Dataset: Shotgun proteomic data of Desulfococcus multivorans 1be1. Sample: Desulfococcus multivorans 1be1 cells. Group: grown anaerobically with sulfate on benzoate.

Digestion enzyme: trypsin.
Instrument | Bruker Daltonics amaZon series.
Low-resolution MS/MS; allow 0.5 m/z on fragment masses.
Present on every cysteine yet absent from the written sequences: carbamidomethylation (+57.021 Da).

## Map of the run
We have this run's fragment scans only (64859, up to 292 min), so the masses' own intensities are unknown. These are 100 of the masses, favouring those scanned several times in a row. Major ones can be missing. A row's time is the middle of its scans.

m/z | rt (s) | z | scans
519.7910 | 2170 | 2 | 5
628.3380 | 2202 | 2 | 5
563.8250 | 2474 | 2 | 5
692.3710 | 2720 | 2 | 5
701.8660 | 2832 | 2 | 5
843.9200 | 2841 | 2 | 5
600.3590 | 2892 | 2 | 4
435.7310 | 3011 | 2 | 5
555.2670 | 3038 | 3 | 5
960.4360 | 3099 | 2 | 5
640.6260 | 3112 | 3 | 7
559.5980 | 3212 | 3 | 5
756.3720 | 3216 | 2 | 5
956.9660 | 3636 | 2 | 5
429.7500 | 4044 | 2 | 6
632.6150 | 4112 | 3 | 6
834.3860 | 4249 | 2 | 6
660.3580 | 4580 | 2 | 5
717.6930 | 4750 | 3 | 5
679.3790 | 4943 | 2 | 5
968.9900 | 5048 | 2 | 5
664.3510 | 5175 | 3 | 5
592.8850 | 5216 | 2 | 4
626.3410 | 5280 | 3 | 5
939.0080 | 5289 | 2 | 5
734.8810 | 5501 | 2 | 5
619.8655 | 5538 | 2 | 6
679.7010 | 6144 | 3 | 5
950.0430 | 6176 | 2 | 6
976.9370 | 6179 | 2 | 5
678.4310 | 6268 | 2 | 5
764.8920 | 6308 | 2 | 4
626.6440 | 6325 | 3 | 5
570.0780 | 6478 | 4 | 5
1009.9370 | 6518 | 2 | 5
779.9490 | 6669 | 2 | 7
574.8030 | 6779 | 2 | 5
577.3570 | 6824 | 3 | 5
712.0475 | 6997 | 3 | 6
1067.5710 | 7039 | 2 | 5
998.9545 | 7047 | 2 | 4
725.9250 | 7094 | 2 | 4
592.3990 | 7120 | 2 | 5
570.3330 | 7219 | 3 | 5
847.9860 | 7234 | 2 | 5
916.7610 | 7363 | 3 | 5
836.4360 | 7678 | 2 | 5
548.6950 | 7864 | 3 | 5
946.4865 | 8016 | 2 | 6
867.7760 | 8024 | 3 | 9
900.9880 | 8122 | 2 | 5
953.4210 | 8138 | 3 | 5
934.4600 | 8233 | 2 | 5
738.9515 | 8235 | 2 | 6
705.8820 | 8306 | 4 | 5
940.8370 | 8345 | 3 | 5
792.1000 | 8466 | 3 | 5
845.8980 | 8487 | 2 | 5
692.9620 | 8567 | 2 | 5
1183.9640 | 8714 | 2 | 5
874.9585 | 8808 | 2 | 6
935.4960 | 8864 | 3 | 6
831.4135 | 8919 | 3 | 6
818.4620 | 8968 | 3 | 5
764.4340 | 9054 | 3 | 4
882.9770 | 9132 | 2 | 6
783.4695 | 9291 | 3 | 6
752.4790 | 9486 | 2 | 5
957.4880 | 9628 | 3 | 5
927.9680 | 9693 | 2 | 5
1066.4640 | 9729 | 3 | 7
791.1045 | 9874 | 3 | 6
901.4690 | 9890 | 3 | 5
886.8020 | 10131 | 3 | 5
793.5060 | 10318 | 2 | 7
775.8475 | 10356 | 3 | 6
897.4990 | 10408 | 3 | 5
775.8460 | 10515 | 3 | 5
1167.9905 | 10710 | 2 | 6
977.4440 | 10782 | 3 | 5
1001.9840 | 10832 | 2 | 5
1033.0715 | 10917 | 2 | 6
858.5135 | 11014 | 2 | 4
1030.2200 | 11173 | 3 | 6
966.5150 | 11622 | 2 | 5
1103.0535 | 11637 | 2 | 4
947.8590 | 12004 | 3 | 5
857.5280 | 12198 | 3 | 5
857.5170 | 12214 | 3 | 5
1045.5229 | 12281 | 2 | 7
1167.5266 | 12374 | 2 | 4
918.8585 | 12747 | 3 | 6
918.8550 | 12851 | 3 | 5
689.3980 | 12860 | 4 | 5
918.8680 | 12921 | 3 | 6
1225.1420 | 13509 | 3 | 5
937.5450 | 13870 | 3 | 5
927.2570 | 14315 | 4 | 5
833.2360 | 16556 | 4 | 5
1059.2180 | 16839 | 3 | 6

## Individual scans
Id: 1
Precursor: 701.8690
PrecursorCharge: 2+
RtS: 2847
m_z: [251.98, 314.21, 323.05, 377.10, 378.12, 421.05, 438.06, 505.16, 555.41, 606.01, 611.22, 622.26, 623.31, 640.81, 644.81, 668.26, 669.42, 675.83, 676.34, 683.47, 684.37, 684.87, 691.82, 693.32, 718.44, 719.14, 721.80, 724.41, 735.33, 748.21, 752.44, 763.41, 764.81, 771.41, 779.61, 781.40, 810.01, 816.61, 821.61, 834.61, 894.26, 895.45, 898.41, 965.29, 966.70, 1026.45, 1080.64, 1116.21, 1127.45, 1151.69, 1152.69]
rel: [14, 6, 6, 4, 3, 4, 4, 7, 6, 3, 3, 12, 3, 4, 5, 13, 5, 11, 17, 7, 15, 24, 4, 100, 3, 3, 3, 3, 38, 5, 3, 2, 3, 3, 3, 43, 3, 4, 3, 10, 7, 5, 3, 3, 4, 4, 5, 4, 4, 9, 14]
Fragment matches: 251.98 b2 | 323.05 b3 | 377.10 y3 | 421.05 b4-NH3 | 438.06 b4 | 505.16 y4 | 622.26 b6 | 623.31 b6 13C | 644.81 y11++ | 668.26 y5 | 669.42 y5 13C | 718.44 b7-NH3 | 735.33 b7 | 763.41 y6-H2O | 781.40 y6 | 898.41 b8 | 1026.45 b9 | 1080.64 y9 | 1127.45 b10 | 1151.69 y10
Interpretation: NHADALIYQTEK
Assignment confidence: confident, 99%
Runners-up: none

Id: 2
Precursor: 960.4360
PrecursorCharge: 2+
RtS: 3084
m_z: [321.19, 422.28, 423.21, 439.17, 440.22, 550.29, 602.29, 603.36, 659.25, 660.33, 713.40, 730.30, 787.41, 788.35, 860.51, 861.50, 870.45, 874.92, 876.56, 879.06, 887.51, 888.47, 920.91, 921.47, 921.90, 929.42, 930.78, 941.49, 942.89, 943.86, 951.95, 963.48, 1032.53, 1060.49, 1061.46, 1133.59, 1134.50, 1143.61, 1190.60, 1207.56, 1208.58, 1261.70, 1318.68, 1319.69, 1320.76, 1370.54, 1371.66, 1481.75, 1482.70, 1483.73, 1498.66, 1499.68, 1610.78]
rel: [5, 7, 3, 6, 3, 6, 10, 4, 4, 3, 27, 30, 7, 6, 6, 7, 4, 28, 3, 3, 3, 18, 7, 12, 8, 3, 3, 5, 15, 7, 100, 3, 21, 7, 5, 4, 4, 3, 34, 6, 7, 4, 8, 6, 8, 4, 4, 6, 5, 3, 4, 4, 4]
Fragment matches: 321.19 y3 | 422.28 y4 | 439.17 b4 | 550.29 y5 | 602.29 b5 | 603.36 b5 13C | 659.25 b6 | 713.40 y6 | 730.30 b7 | 787.41 b8 | 860.51 y7 | 870.45 b9-H2O | 888.47 b9 | 941.49 b10-H2O | 1032.53 y9 | 1060.49 b11 | 1061.46 b11 13C | 1133.59 y10 | 1134.50 y10 13C | 1190.60 y11 | 1207.56 b12 | 1261.70 y12 | 1318.68 y13 | 1319.69 y13 13C | 1370.54 b13 | 1498.66 b14 | 1499.68 b14 13C | 1610.78 y15
Interpretation: ATHEYGAGTATFYQTSSK
Assignment confidence: confident, 99%
Runners-up: none

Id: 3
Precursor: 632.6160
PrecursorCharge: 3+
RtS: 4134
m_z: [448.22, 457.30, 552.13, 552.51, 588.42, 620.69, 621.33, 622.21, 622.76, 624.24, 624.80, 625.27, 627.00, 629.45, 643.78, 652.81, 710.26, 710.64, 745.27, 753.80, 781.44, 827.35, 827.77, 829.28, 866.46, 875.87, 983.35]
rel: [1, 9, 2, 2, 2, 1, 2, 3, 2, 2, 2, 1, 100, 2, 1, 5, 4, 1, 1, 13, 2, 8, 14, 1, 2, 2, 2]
Fragment matches: 457.30 y7++ | 627.00 prec-H2O+++ | 652.81 y10++ | 710.26 y11++ | 753.80 y12++ | 827.77 y13++ | 983.35 b8
Interpretation: EIFSDEFDRPHTCDK
Assignment confidence: fairly confident, 90%
Runners-up: none

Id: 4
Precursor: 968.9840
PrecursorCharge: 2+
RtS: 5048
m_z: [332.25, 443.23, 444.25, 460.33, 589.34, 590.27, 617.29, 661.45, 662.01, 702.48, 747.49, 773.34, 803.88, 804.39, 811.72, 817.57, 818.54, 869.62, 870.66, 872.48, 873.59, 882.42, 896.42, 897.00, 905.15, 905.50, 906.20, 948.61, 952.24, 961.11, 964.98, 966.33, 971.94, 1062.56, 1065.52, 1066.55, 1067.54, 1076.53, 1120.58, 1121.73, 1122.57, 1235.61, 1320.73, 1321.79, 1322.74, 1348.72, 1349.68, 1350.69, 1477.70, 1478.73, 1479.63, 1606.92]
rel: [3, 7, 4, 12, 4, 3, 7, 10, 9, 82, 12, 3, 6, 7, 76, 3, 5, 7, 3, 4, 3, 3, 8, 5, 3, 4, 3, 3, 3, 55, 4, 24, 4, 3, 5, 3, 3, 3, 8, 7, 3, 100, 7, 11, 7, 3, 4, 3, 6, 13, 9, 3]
Fragment matches: 332.25 y3 | 443.23 y4-NH3 | 460.33 y4 | 617.29 b6 | 702.48 y6 | 773.34 b7 | 811.72 y14++ | 817.57 y7 | 872.48 b8 | 1065.52 y9 | 1066.55 y9 13C | 1120.58 b10 | 1121.73 b10 13C | 1235.61 b11 | 1348.72 b12 | 1477.70 b13
Interpretation: SLDEGDRVTFDIEQGQK
Assignment confidence: confident, 99%
Runners-up: none

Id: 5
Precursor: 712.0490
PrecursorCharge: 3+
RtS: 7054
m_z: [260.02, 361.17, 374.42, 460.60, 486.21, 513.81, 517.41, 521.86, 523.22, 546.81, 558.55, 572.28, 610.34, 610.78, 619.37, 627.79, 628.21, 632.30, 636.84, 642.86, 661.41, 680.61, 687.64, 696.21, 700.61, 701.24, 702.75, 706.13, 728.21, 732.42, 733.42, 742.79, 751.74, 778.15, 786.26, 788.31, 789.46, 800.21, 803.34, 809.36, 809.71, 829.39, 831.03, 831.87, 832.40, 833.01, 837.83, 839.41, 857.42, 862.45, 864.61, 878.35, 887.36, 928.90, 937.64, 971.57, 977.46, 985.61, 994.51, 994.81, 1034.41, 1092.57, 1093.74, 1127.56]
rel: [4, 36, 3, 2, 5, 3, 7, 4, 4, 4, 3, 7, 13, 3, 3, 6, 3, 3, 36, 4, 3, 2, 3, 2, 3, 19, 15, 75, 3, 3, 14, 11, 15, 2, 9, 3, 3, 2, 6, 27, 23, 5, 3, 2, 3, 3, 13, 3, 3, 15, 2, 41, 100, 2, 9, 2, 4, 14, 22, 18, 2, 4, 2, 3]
Fragment matches: 361.17 y3 | 517.41 y5 | 521.86 b10++ | 546.81 y10++ | 572.28 b11++ | 632.30 y6 | 636.84 b12++ | 701.24 b13++ | 706.13 prec-H2O+++ | 733.42 y7 | 742.79 b14-H2O++ | 751.74 b14++ | 809.36 b15++ | 837.83 b16++ | 862.45 y8 | 878.35 b17-H2O++ | 887.36 b17++ | 971.57 b9 | 985.61 b19-H2O++ | 994.51 b19++ | 1092.57 y10 | 1093.74 y10 13C
Interpretation: GKDLDSELLATEETDGVTLK
Assignment confidence: confident, 99%
Runners-up: none

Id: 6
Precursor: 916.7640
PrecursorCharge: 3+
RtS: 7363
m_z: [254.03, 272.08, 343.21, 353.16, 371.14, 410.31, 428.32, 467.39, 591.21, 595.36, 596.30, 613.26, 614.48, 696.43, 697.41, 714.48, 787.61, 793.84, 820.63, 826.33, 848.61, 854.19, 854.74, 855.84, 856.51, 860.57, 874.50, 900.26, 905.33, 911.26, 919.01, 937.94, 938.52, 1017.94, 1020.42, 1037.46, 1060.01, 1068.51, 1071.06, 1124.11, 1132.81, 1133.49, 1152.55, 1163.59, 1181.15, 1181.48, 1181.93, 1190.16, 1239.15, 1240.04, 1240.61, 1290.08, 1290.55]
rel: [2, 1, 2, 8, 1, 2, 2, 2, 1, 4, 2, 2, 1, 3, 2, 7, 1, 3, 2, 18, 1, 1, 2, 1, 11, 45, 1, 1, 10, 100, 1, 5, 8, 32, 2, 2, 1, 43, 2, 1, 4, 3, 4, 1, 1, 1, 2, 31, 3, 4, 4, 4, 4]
Fragment matches: 353.16 b4-H2O | 410.31 b5-H2O | 595.36 b7-H2O | 613.26 b7 | 826.33 y7-NH3 | 856.51 y14++ or b9-H2O | 860.57 b15++ | 911.26 prec-H2O+++ | 937.94 y15++ | 1017.94 y16++ or b18++ | 1068.51 y17++ | 1132.81 y18++ | 1239.15 y21++
Interpretation: AVTVGGQTCYPFYQFEGEMPNKPK
Assignment confidence: fairly confident, 90%
Runners-up: none

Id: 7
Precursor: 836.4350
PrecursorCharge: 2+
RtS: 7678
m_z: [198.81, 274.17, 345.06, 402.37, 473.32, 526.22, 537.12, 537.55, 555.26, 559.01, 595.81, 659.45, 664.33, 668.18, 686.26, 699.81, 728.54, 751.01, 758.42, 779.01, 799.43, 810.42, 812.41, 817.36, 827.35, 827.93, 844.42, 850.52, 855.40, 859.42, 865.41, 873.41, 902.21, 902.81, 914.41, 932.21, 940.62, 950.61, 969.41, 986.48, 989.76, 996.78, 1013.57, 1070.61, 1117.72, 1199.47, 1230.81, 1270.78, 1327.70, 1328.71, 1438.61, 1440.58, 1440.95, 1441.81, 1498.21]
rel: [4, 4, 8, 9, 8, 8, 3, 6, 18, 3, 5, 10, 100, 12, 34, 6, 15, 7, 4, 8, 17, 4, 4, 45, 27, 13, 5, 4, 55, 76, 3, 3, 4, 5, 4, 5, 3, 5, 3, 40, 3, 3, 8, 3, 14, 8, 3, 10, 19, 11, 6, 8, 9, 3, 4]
Fragment matches: 274.17 b3 | 345.06 b4 | 402.37 y4 | 473.32 y5 | 537.12 b6-H2O | 555.26 b6 | 659.45 y7 | 664.33 y13++ | 668.18 b7-H2O | 686.26 b7 | 699.81 y14++ | 728.54 y15++ | 758.42 y8 | 779.01 y16++ | 799.43 b8-H2O | 817.36 b8 | 827.35 prec-H2O++ | 855.40 y9 | 914.41 b9 | 969.41 y10-NH3 | 986.48 y10 | 1013.57 b10 | 1070.61 b11 | 1117.72 y11 | 1199.47 b12 | 1230.81 y12 | 1270.78 b13 | 1327.70 y13 or b14 | 1438.61 y15-NH3 | 1440.95 b15 | 1441.81 b15 13C
Interpretation: DTGAPIMMPVGEAGLGR
Assignment confidence: confident, 99%
Runners-up: none

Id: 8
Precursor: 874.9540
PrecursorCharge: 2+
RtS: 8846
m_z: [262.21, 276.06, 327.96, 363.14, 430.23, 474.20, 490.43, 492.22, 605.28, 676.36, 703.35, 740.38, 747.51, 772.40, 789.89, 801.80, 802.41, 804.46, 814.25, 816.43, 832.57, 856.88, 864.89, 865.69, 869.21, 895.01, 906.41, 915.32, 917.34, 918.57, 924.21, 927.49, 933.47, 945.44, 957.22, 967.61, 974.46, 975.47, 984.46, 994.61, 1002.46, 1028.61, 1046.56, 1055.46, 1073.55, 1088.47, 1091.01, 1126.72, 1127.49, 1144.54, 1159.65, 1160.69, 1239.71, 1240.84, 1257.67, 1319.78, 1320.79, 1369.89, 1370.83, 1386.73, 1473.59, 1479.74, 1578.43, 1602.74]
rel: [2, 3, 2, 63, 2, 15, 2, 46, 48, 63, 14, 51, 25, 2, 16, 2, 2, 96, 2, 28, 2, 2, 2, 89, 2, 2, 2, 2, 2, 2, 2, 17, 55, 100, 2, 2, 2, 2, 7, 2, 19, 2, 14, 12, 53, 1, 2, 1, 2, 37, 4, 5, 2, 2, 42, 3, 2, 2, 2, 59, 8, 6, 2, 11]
Fragment matches: 276.06 y2 | 363.14 y3 | 430.23 b4 | 474.20 y4-H2O | 492.22 y4 | 605.28 y5 | 676.36 y6 | 703.35 b6 | 740.38 y13++ | 747.51 y7 | 789.89 y14++ | 804.46 y8 | 816.43 b7 | 865.69 prec-H2O++ | 927.49 b8-H2O | 933.47 y9 | 945.44 b8 | 984.46 b9-H2O | 1002.46 b9 | 1046.56 y10 | 1055.46 b10-H2O | 1073.55 b10 | 1144.54 b11 | 1159.65 y11 | 1257.67 b12 | 1319.78 y12 | 1320.79 y12 13C | 1386.73 b13 | 1473.59 b14 | 1479.74 y13 | 1602.74 b15
Interpretation: GLVCCLLEGAALESEK
Assignment confidence: confident, 99%
Runners-up: none

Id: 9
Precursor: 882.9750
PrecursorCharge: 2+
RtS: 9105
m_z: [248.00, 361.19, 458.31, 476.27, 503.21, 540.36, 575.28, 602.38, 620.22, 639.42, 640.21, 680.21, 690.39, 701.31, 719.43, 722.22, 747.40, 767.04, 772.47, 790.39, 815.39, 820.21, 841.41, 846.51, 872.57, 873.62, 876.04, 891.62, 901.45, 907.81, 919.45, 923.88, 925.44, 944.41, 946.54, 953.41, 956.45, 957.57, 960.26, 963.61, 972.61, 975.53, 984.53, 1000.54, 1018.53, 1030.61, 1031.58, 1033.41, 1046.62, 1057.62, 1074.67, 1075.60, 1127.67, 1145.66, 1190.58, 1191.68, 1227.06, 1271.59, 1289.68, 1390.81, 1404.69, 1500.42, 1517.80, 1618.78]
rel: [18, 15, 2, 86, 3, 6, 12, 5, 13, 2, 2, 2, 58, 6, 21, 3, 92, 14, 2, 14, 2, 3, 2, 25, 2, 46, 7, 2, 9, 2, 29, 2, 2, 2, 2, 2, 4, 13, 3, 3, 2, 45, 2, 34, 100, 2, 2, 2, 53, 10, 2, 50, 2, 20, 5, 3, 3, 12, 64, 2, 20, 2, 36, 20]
Fragment matches: 248.00 y2 | 361.19 y3 | 458.31 y4-H2O | 476.27 y4 | 575.28 y5 | 602.38 b5-H2O | 620.22 b5 | 690.39 y6 | 701.31 b6-H2O | 719.43 b6 | 747.40 y7 | 772.47 b7-H2O | 790.39 b7 | 846.51 y8 | 873.62 prec-H2O++ | 901.45 b8-H2O | 919.45 b8 | 957.57 y9-H2O | 975.53 y9 | 1000.54 b9-H2O | 1018.53 b9 | 1046.62 y10 | 1057.62 b10-H2O | 1075.60 b10 | 1127.67 y11-H2O | 1145.66 y11 | 1190.58 b11 | 1191.68 b11 13C | 1271.59 b12-H2O | 1289.68 b12 | 1404.69 b13 | 1517.80 b14 | 1618.78 b15
Interpretation: YLETLVAEVGDVDITK
Assignment confidence: confident, 99%
Runners-up: none

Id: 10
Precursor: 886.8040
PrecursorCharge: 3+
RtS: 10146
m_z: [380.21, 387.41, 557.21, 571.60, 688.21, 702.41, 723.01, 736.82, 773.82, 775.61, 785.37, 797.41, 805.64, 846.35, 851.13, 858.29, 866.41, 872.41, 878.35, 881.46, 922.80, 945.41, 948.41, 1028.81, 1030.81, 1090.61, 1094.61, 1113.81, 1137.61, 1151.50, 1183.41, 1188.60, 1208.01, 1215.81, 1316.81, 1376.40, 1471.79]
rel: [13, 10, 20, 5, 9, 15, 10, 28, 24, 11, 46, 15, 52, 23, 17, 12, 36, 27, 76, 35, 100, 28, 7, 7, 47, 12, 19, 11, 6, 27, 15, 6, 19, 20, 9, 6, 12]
Fragment matches: 387.41 y3 | 557.21 y10++ | 688.21 y12++ | 723.01 b13++ | 736.82 y13++ | 773.82 b14++ | 775.61 y6 | 785.37 y14++ | 797.41 b8-H2O | 805.64 y22+++ | 858.29 y15++ | 922.80 y16++ | 945.41 y8 | 1090.61 b10 | 1113.81 y10 or y20-H2O++ | 1151.50 y21++ | 1208.01 y22++ | 1471.79 y13
Interpretation: LMIGGDEVKFPPCTPAGIQEMIVR
Assignment confidence: confident, 99%
Runners-up: none

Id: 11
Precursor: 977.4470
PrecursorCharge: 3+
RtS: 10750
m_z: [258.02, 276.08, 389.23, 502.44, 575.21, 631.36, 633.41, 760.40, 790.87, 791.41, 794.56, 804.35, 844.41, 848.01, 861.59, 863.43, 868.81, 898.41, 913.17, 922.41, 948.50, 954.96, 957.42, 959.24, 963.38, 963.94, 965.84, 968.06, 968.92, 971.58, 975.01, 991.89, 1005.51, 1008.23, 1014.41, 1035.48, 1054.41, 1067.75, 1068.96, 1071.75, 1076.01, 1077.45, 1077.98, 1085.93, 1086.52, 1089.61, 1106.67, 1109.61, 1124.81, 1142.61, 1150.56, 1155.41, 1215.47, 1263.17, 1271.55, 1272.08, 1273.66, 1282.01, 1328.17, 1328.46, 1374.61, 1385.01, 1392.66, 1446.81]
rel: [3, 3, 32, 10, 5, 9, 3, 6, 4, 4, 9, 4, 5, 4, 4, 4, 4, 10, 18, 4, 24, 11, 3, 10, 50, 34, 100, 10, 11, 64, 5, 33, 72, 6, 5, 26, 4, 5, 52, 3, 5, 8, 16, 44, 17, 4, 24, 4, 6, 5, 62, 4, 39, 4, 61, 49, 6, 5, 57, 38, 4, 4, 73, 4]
Fragment matches: 276.08 y2 | 389.23 y3 | 502.44 y4 | 631.36 y5 | 760.40 y6 | 790.87 b14++ | 794.56 b6 | 804.35 y15++ | 844.41 y7-NH3 | 861.59 y7 | 868.81 y16++ | 913.17 b16++ | 948.50 y8 | 963.94 b17++ | 971.58 prec-H2O+++ | 991.89 b18++ | 1005.51 y9 | 1035.48 b19++ | 1068.96 y20++ | 1077.45 b20-NH3++ or b20-H2O++ | 1085.93 b20++ | 1089.61 y10-NH3 | 1106.67 y10 | 1150.56 b21++ | 1215.47 b22++ | 1271.55 b23++ | 1273.66 y23++ | 1328.17 b24++ | 1392.66 b25++
Interpretation: RLDYFVPDMGEGAEMLTGSTEEIIEK
Assignment confidence: confident, 99%
Runners-up: none

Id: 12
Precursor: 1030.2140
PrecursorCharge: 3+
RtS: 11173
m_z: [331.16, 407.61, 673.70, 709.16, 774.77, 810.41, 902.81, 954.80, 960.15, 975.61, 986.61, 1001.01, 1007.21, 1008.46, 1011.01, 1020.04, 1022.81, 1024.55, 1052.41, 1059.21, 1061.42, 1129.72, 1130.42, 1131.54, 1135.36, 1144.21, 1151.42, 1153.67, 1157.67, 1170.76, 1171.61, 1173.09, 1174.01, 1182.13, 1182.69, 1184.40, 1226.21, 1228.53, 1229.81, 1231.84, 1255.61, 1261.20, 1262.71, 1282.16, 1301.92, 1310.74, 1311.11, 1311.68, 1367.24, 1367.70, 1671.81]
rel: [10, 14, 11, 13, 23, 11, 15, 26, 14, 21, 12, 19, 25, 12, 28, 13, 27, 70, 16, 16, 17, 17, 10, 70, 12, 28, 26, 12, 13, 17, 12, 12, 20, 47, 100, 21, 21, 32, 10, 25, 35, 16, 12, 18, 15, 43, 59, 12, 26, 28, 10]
Fragment matches: 774.77 y14++ | 810.41 y15++ or b8-NH3 | 902.81 y17++ | 954.80 y27+++ | 960.15 y18++ | 1024.55 prec-H2O+++ | 1129.72 b22-H2O++ | 1131.54 y21++ | 1153.67 b11-NH3 | 1170.76 b11 | 1171.61 b11 13C | 1173.09 y22-H2O++ | 1182.13 y22++ | 1231.84 y23++ | 1282.16 y24++ | 1311.11 y25++ | 1367.24 y26++ | 1671.81 b16
Interpretation: LNQIGTVTETLDAIAMANQAGYTTVISHR
Assignment confidence: fairly confident, 90%
Runners-up: none

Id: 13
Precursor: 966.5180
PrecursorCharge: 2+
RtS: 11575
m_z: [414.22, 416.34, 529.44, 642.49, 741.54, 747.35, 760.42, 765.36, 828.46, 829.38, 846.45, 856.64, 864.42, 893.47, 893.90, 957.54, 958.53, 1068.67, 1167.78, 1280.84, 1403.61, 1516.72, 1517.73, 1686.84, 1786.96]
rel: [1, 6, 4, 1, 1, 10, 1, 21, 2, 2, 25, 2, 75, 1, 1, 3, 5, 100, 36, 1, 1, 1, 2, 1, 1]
Fragment matches: 416.34 y4 | 529.44 y5 | 642.49 y6 | 741.54 y7 | 747.35 b8-H2O | 765.36 b8 | 846.45 b9-H2O | 856.64 y8 | 864.42 b9 | 957.54 prec-H2O++ | 1068.67 y10 | 1167.78 y11 | 1280.84 y12 | 1403.61 b14 | 1516.72 b15 | 1686.84 b17
Interpretation: GFMDSGGLVPDDVIIGLVK
Assignment confidence: confident, 99%
Runners-up: none

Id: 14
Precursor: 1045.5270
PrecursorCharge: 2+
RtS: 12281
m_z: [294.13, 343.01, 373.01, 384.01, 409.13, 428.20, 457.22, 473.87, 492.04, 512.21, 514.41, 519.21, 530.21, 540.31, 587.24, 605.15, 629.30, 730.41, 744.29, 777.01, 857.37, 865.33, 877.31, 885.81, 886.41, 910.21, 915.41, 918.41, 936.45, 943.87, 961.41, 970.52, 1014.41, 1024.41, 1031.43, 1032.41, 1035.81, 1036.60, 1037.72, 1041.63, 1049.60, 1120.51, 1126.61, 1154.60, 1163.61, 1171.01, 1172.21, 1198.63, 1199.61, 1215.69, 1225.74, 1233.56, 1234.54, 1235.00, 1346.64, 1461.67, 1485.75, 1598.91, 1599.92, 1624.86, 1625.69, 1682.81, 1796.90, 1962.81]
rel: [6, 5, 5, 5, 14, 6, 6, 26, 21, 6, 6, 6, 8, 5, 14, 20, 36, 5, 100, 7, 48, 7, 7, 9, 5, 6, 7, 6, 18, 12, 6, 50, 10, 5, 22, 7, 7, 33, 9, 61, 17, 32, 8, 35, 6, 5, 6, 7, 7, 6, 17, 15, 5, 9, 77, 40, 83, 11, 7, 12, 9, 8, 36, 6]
Fragment matches: 294.13 y2 | 409.13 y3 | 492.04 b5 | 512.21 y9-H2O++ | 587.24 b6-H2O | 605.15 b6 | 629.30 y5 | 744.29 y6 | 857.37 y7 | 865.33 b8 | 885.81 y16++ | 918.41 b9-H2O | 936.45 b9 | 943.87 y17++ | 970.52 y8 | 1024.41 y9-NH3 | 1031.43 b10-H2O | 1032.41 b10-H2O 13C | 1036.60 prec-H2O++ | 1041.63 y9 | 1049.60 b10 | 1120.51 b11 | 1154.60 y10 | 1215.69 b12-H2O | 1225.74 y11 | 1233.56 b12 | 1234.54 b12 13C | 1346.64 b13 | 1461.67 b14 | 1485.75 y13 | 1598.91 y14 | 1599.92 y14 13C | 1624.86 b15 | 1625.69 b15 13C | 1796.90 b17
Interpretation: GFDGDLPYAIALLDYGDFK
Assignment confidence: confident, 99%
Runners-up: none

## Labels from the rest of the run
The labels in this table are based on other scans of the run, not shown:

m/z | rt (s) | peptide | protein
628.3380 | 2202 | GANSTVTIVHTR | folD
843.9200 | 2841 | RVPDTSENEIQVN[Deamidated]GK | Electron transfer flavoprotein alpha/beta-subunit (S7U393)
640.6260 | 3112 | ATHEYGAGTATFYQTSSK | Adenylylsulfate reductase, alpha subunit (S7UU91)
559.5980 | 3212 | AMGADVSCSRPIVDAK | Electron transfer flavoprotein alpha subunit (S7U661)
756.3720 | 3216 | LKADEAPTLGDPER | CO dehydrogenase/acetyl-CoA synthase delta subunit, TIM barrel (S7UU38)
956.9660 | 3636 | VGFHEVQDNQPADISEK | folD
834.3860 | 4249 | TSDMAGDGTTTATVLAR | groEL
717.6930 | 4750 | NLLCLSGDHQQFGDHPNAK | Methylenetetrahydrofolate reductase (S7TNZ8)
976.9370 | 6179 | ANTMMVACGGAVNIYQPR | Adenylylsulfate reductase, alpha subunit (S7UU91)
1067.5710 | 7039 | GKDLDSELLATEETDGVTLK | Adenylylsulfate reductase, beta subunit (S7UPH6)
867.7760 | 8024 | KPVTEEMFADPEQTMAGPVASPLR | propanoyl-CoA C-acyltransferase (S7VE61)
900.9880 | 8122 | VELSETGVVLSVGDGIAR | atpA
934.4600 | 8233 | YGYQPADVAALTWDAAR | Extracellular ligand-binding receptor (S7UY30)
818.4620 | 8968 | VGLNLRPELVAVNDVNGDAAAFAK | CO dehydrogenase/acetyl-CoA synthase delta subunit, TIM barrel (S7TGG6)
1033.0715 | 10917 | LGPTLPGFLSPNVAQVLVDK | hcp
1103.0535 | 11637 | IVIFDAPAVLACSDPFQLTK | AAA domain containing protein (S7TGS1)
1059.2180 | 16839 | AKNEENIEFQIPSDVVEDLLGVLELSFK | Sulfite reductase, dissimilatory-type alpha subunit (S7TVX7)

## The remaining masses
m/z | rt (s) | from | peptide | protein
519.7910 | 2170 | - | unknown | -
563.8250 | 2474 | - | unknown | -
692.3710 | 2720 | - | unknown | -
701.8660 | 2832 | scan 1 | NHADALIYQTEK | dnaK
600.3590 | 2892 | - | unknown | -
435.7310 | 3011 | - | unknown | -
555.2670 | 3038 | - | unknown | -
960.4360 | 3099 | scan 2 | ATHEYGAGTATFYQTSSK | Adenylylsulfate reductase, alpha subunit (S7UU91)
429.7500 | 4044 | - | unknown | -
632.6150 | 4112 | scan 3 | EIFSDEFDRPHTCDK | Uncharacterized protein (S7TQP3)
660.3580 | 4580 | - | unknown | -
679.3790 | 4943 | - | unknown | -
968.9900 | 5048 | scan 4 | SLDEGDRVTFDIEQGQK | Cold-shock DNA-binding domain protein (S7VDW4)
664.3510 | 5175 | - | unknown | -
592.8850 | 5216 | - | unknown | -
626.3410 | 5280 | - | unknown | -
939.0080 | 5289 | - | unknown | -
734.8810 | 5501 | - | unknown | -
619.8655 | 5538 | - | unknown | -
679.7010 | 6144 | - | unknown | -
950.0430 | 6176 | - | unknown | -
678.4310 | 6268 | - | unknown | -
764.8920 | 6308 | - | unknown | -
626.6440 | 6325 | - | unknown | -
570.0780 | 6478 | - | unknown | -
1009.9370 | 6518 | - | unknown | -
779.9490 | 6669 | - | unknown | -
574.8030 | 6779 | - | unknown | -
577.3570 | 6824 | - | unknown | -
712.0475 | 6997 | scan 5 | GKDLDSELLATEETDGVTLK | Adenylylsulfate reductase, beta subunit (S7UPH6)
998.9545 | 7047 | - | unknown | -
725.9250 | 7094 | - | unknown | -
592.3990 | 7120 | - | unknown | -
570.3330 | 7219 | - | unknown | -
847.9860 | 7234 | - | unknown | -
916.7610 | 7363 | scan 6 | AVTVGGQTCYPFYQFEGEMPNKPK | CO dehydrogenase/acetyl-CoA synthase delta subunit, TIM barrel (S7UU38)
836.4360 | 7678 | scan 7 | DTGAPIMMPVGEAGLGR | atpD
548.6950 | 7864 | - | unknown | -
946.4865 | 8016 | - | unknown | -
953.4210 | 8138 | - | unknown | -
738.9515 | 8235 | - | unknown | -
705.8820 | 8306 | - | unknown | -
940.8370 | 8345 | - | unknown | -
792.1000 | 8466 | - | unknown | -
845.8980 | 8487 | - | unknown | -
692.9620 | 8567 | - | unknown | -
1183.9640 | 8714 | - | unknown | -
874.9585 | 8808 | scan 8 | GLVCCLLEGAALESEK | sulfate adenylyltransferase (S7UPF0)
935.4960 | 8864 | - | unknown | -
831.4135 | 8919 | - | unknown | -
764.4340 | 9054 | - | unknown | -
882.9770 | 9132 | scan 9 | YLETLVAEVGDVDITK | Electron transfer flavoprotein alpha/beta-subunit (S7U3P5)
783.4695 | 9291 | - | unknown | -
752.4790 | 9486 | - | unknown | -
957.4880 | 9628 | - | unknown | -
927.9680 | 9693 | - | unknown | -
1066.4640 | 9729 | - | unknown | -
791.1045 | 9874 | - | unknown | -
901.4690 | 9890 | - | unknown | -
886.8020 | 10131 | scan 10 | LMIGGDEVKFPPCTPAGIQEMIVR | folD
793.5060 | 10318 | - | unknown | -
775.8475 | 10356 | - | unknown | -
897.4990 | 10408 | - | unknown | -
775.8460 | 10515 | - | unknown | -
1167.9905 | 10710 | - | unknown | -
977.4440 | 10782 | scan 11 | RLDYFVPDMGEGAEMLTGSTEEIIEK | Electron transfer flavoprotein alpha/beta-subunit (S7U393)
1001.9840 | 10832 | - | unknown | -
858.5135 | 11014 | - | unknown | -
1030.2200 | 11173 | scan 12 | LNQIGTVTETLDAIAMANQAGYTTVISHR | eno
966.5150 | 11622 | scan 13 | GFMDSGGLVPDDVIIGLVK | adk
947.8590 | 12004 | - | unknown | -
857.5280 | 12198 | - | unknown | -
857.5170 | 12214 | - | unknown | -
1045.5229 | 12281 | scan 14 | GFDGDLPYAIALLDYGDFK | DUF35 domain-containing protein (S7VKC5)
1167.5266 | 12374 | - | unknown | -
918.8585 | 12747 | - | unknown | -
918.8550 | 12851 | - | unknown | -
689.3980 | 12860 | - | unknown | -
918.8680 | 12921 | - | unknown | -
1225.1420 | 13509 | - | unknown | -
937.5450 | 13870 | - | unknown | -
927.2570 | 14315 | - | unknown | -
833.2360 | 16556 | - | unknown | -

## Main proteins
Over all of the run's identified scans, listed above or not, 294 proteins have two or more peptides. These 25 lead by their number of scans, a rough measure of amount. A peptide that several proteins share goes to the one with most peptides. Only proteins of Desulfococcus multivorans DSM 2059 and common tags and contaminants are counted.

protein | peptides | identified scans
Chaperonin GroEL (groEL, S7TX77) | 18 | 97
Adenylylsulfate reductase, alpha subunit (dsmv_0618, S7UU91) | 23 | 88
ATP synthase subunit alpha (atpA, S7UXU7) | 19 | 88
ATP synthase subunit beta (atpD, S7TQ28) | 19 | 87
CO dehydrogenase/acetyl-CoA synthase delta subunit, TIM barrel (dsmv_0558, S7UU38) | 15 | 72
Bifunctional protein FolD (folD, S7U6M3) | 13 | 65
3-hydroxyacyl-CoA dehydrogenase NAD-binding protein (dsmv_3638, S7T603) | 8 | 60
Sulfite reductase, dissimilatory-type alpha subunit (dsmv_2205, S7TVX7) | 16 | 53
Adenylylsulfate reductase, beta subunit (dsmv_0619, S7UPH6) | 7 | 49
Extracellular ligand-binding receptor (dsmv_2815, S7UY30) | 16 | 46
DUF35 domain-containing protein (dsmv_3734, S7VKC5) | 5 | 41
Branched-chain amino acid ABC transporter periplasmic protein (dsmv_0753, S7UUK5) | 14 | 40
Trigger factor (tig, S7UND9) | 14 | 37
sulfate adenylyltransferase (dsmv_0589, S7UPF0) | 15 | 35
Phasin (dsmv_3713, S7U7B6) | 5 | 35
CO dehydrogenase/acetyl-CoA synthase delta subunit, TIM barrel (dsmv_0561, S7TGG6) | 14 | 34
Malate dehydrogenase (mdh, S7TQA2) | 8 | 32
Electron transfer flavoprotein alpha/beta-subunit (dsmv_3830, S7U393) | 9 | 31
Adenylate kinase (adk, S7TWF4) | 10 | 30
Large ribosomal subunit protein bL12 (rplL, S7T7B5) | 7 | 30
Carbon monoxide dehydrogenase (dsmv_0559, S7UPC9) | 12 | 28
Methylenetetrahydrofolate reductase (dsmv_0357, S7TNZ8) | 10 | 28
propanoyl-CoA C-acyltransferase (dsmv_3735, S7VE61) | 7 | 28
Chaperone protein DnaK (dnaK, S7VBF7) | 12 | 25
Short-chain dehydrogenase/reductase SDR (dsmv_3736, S7U7A0) | 9 | 25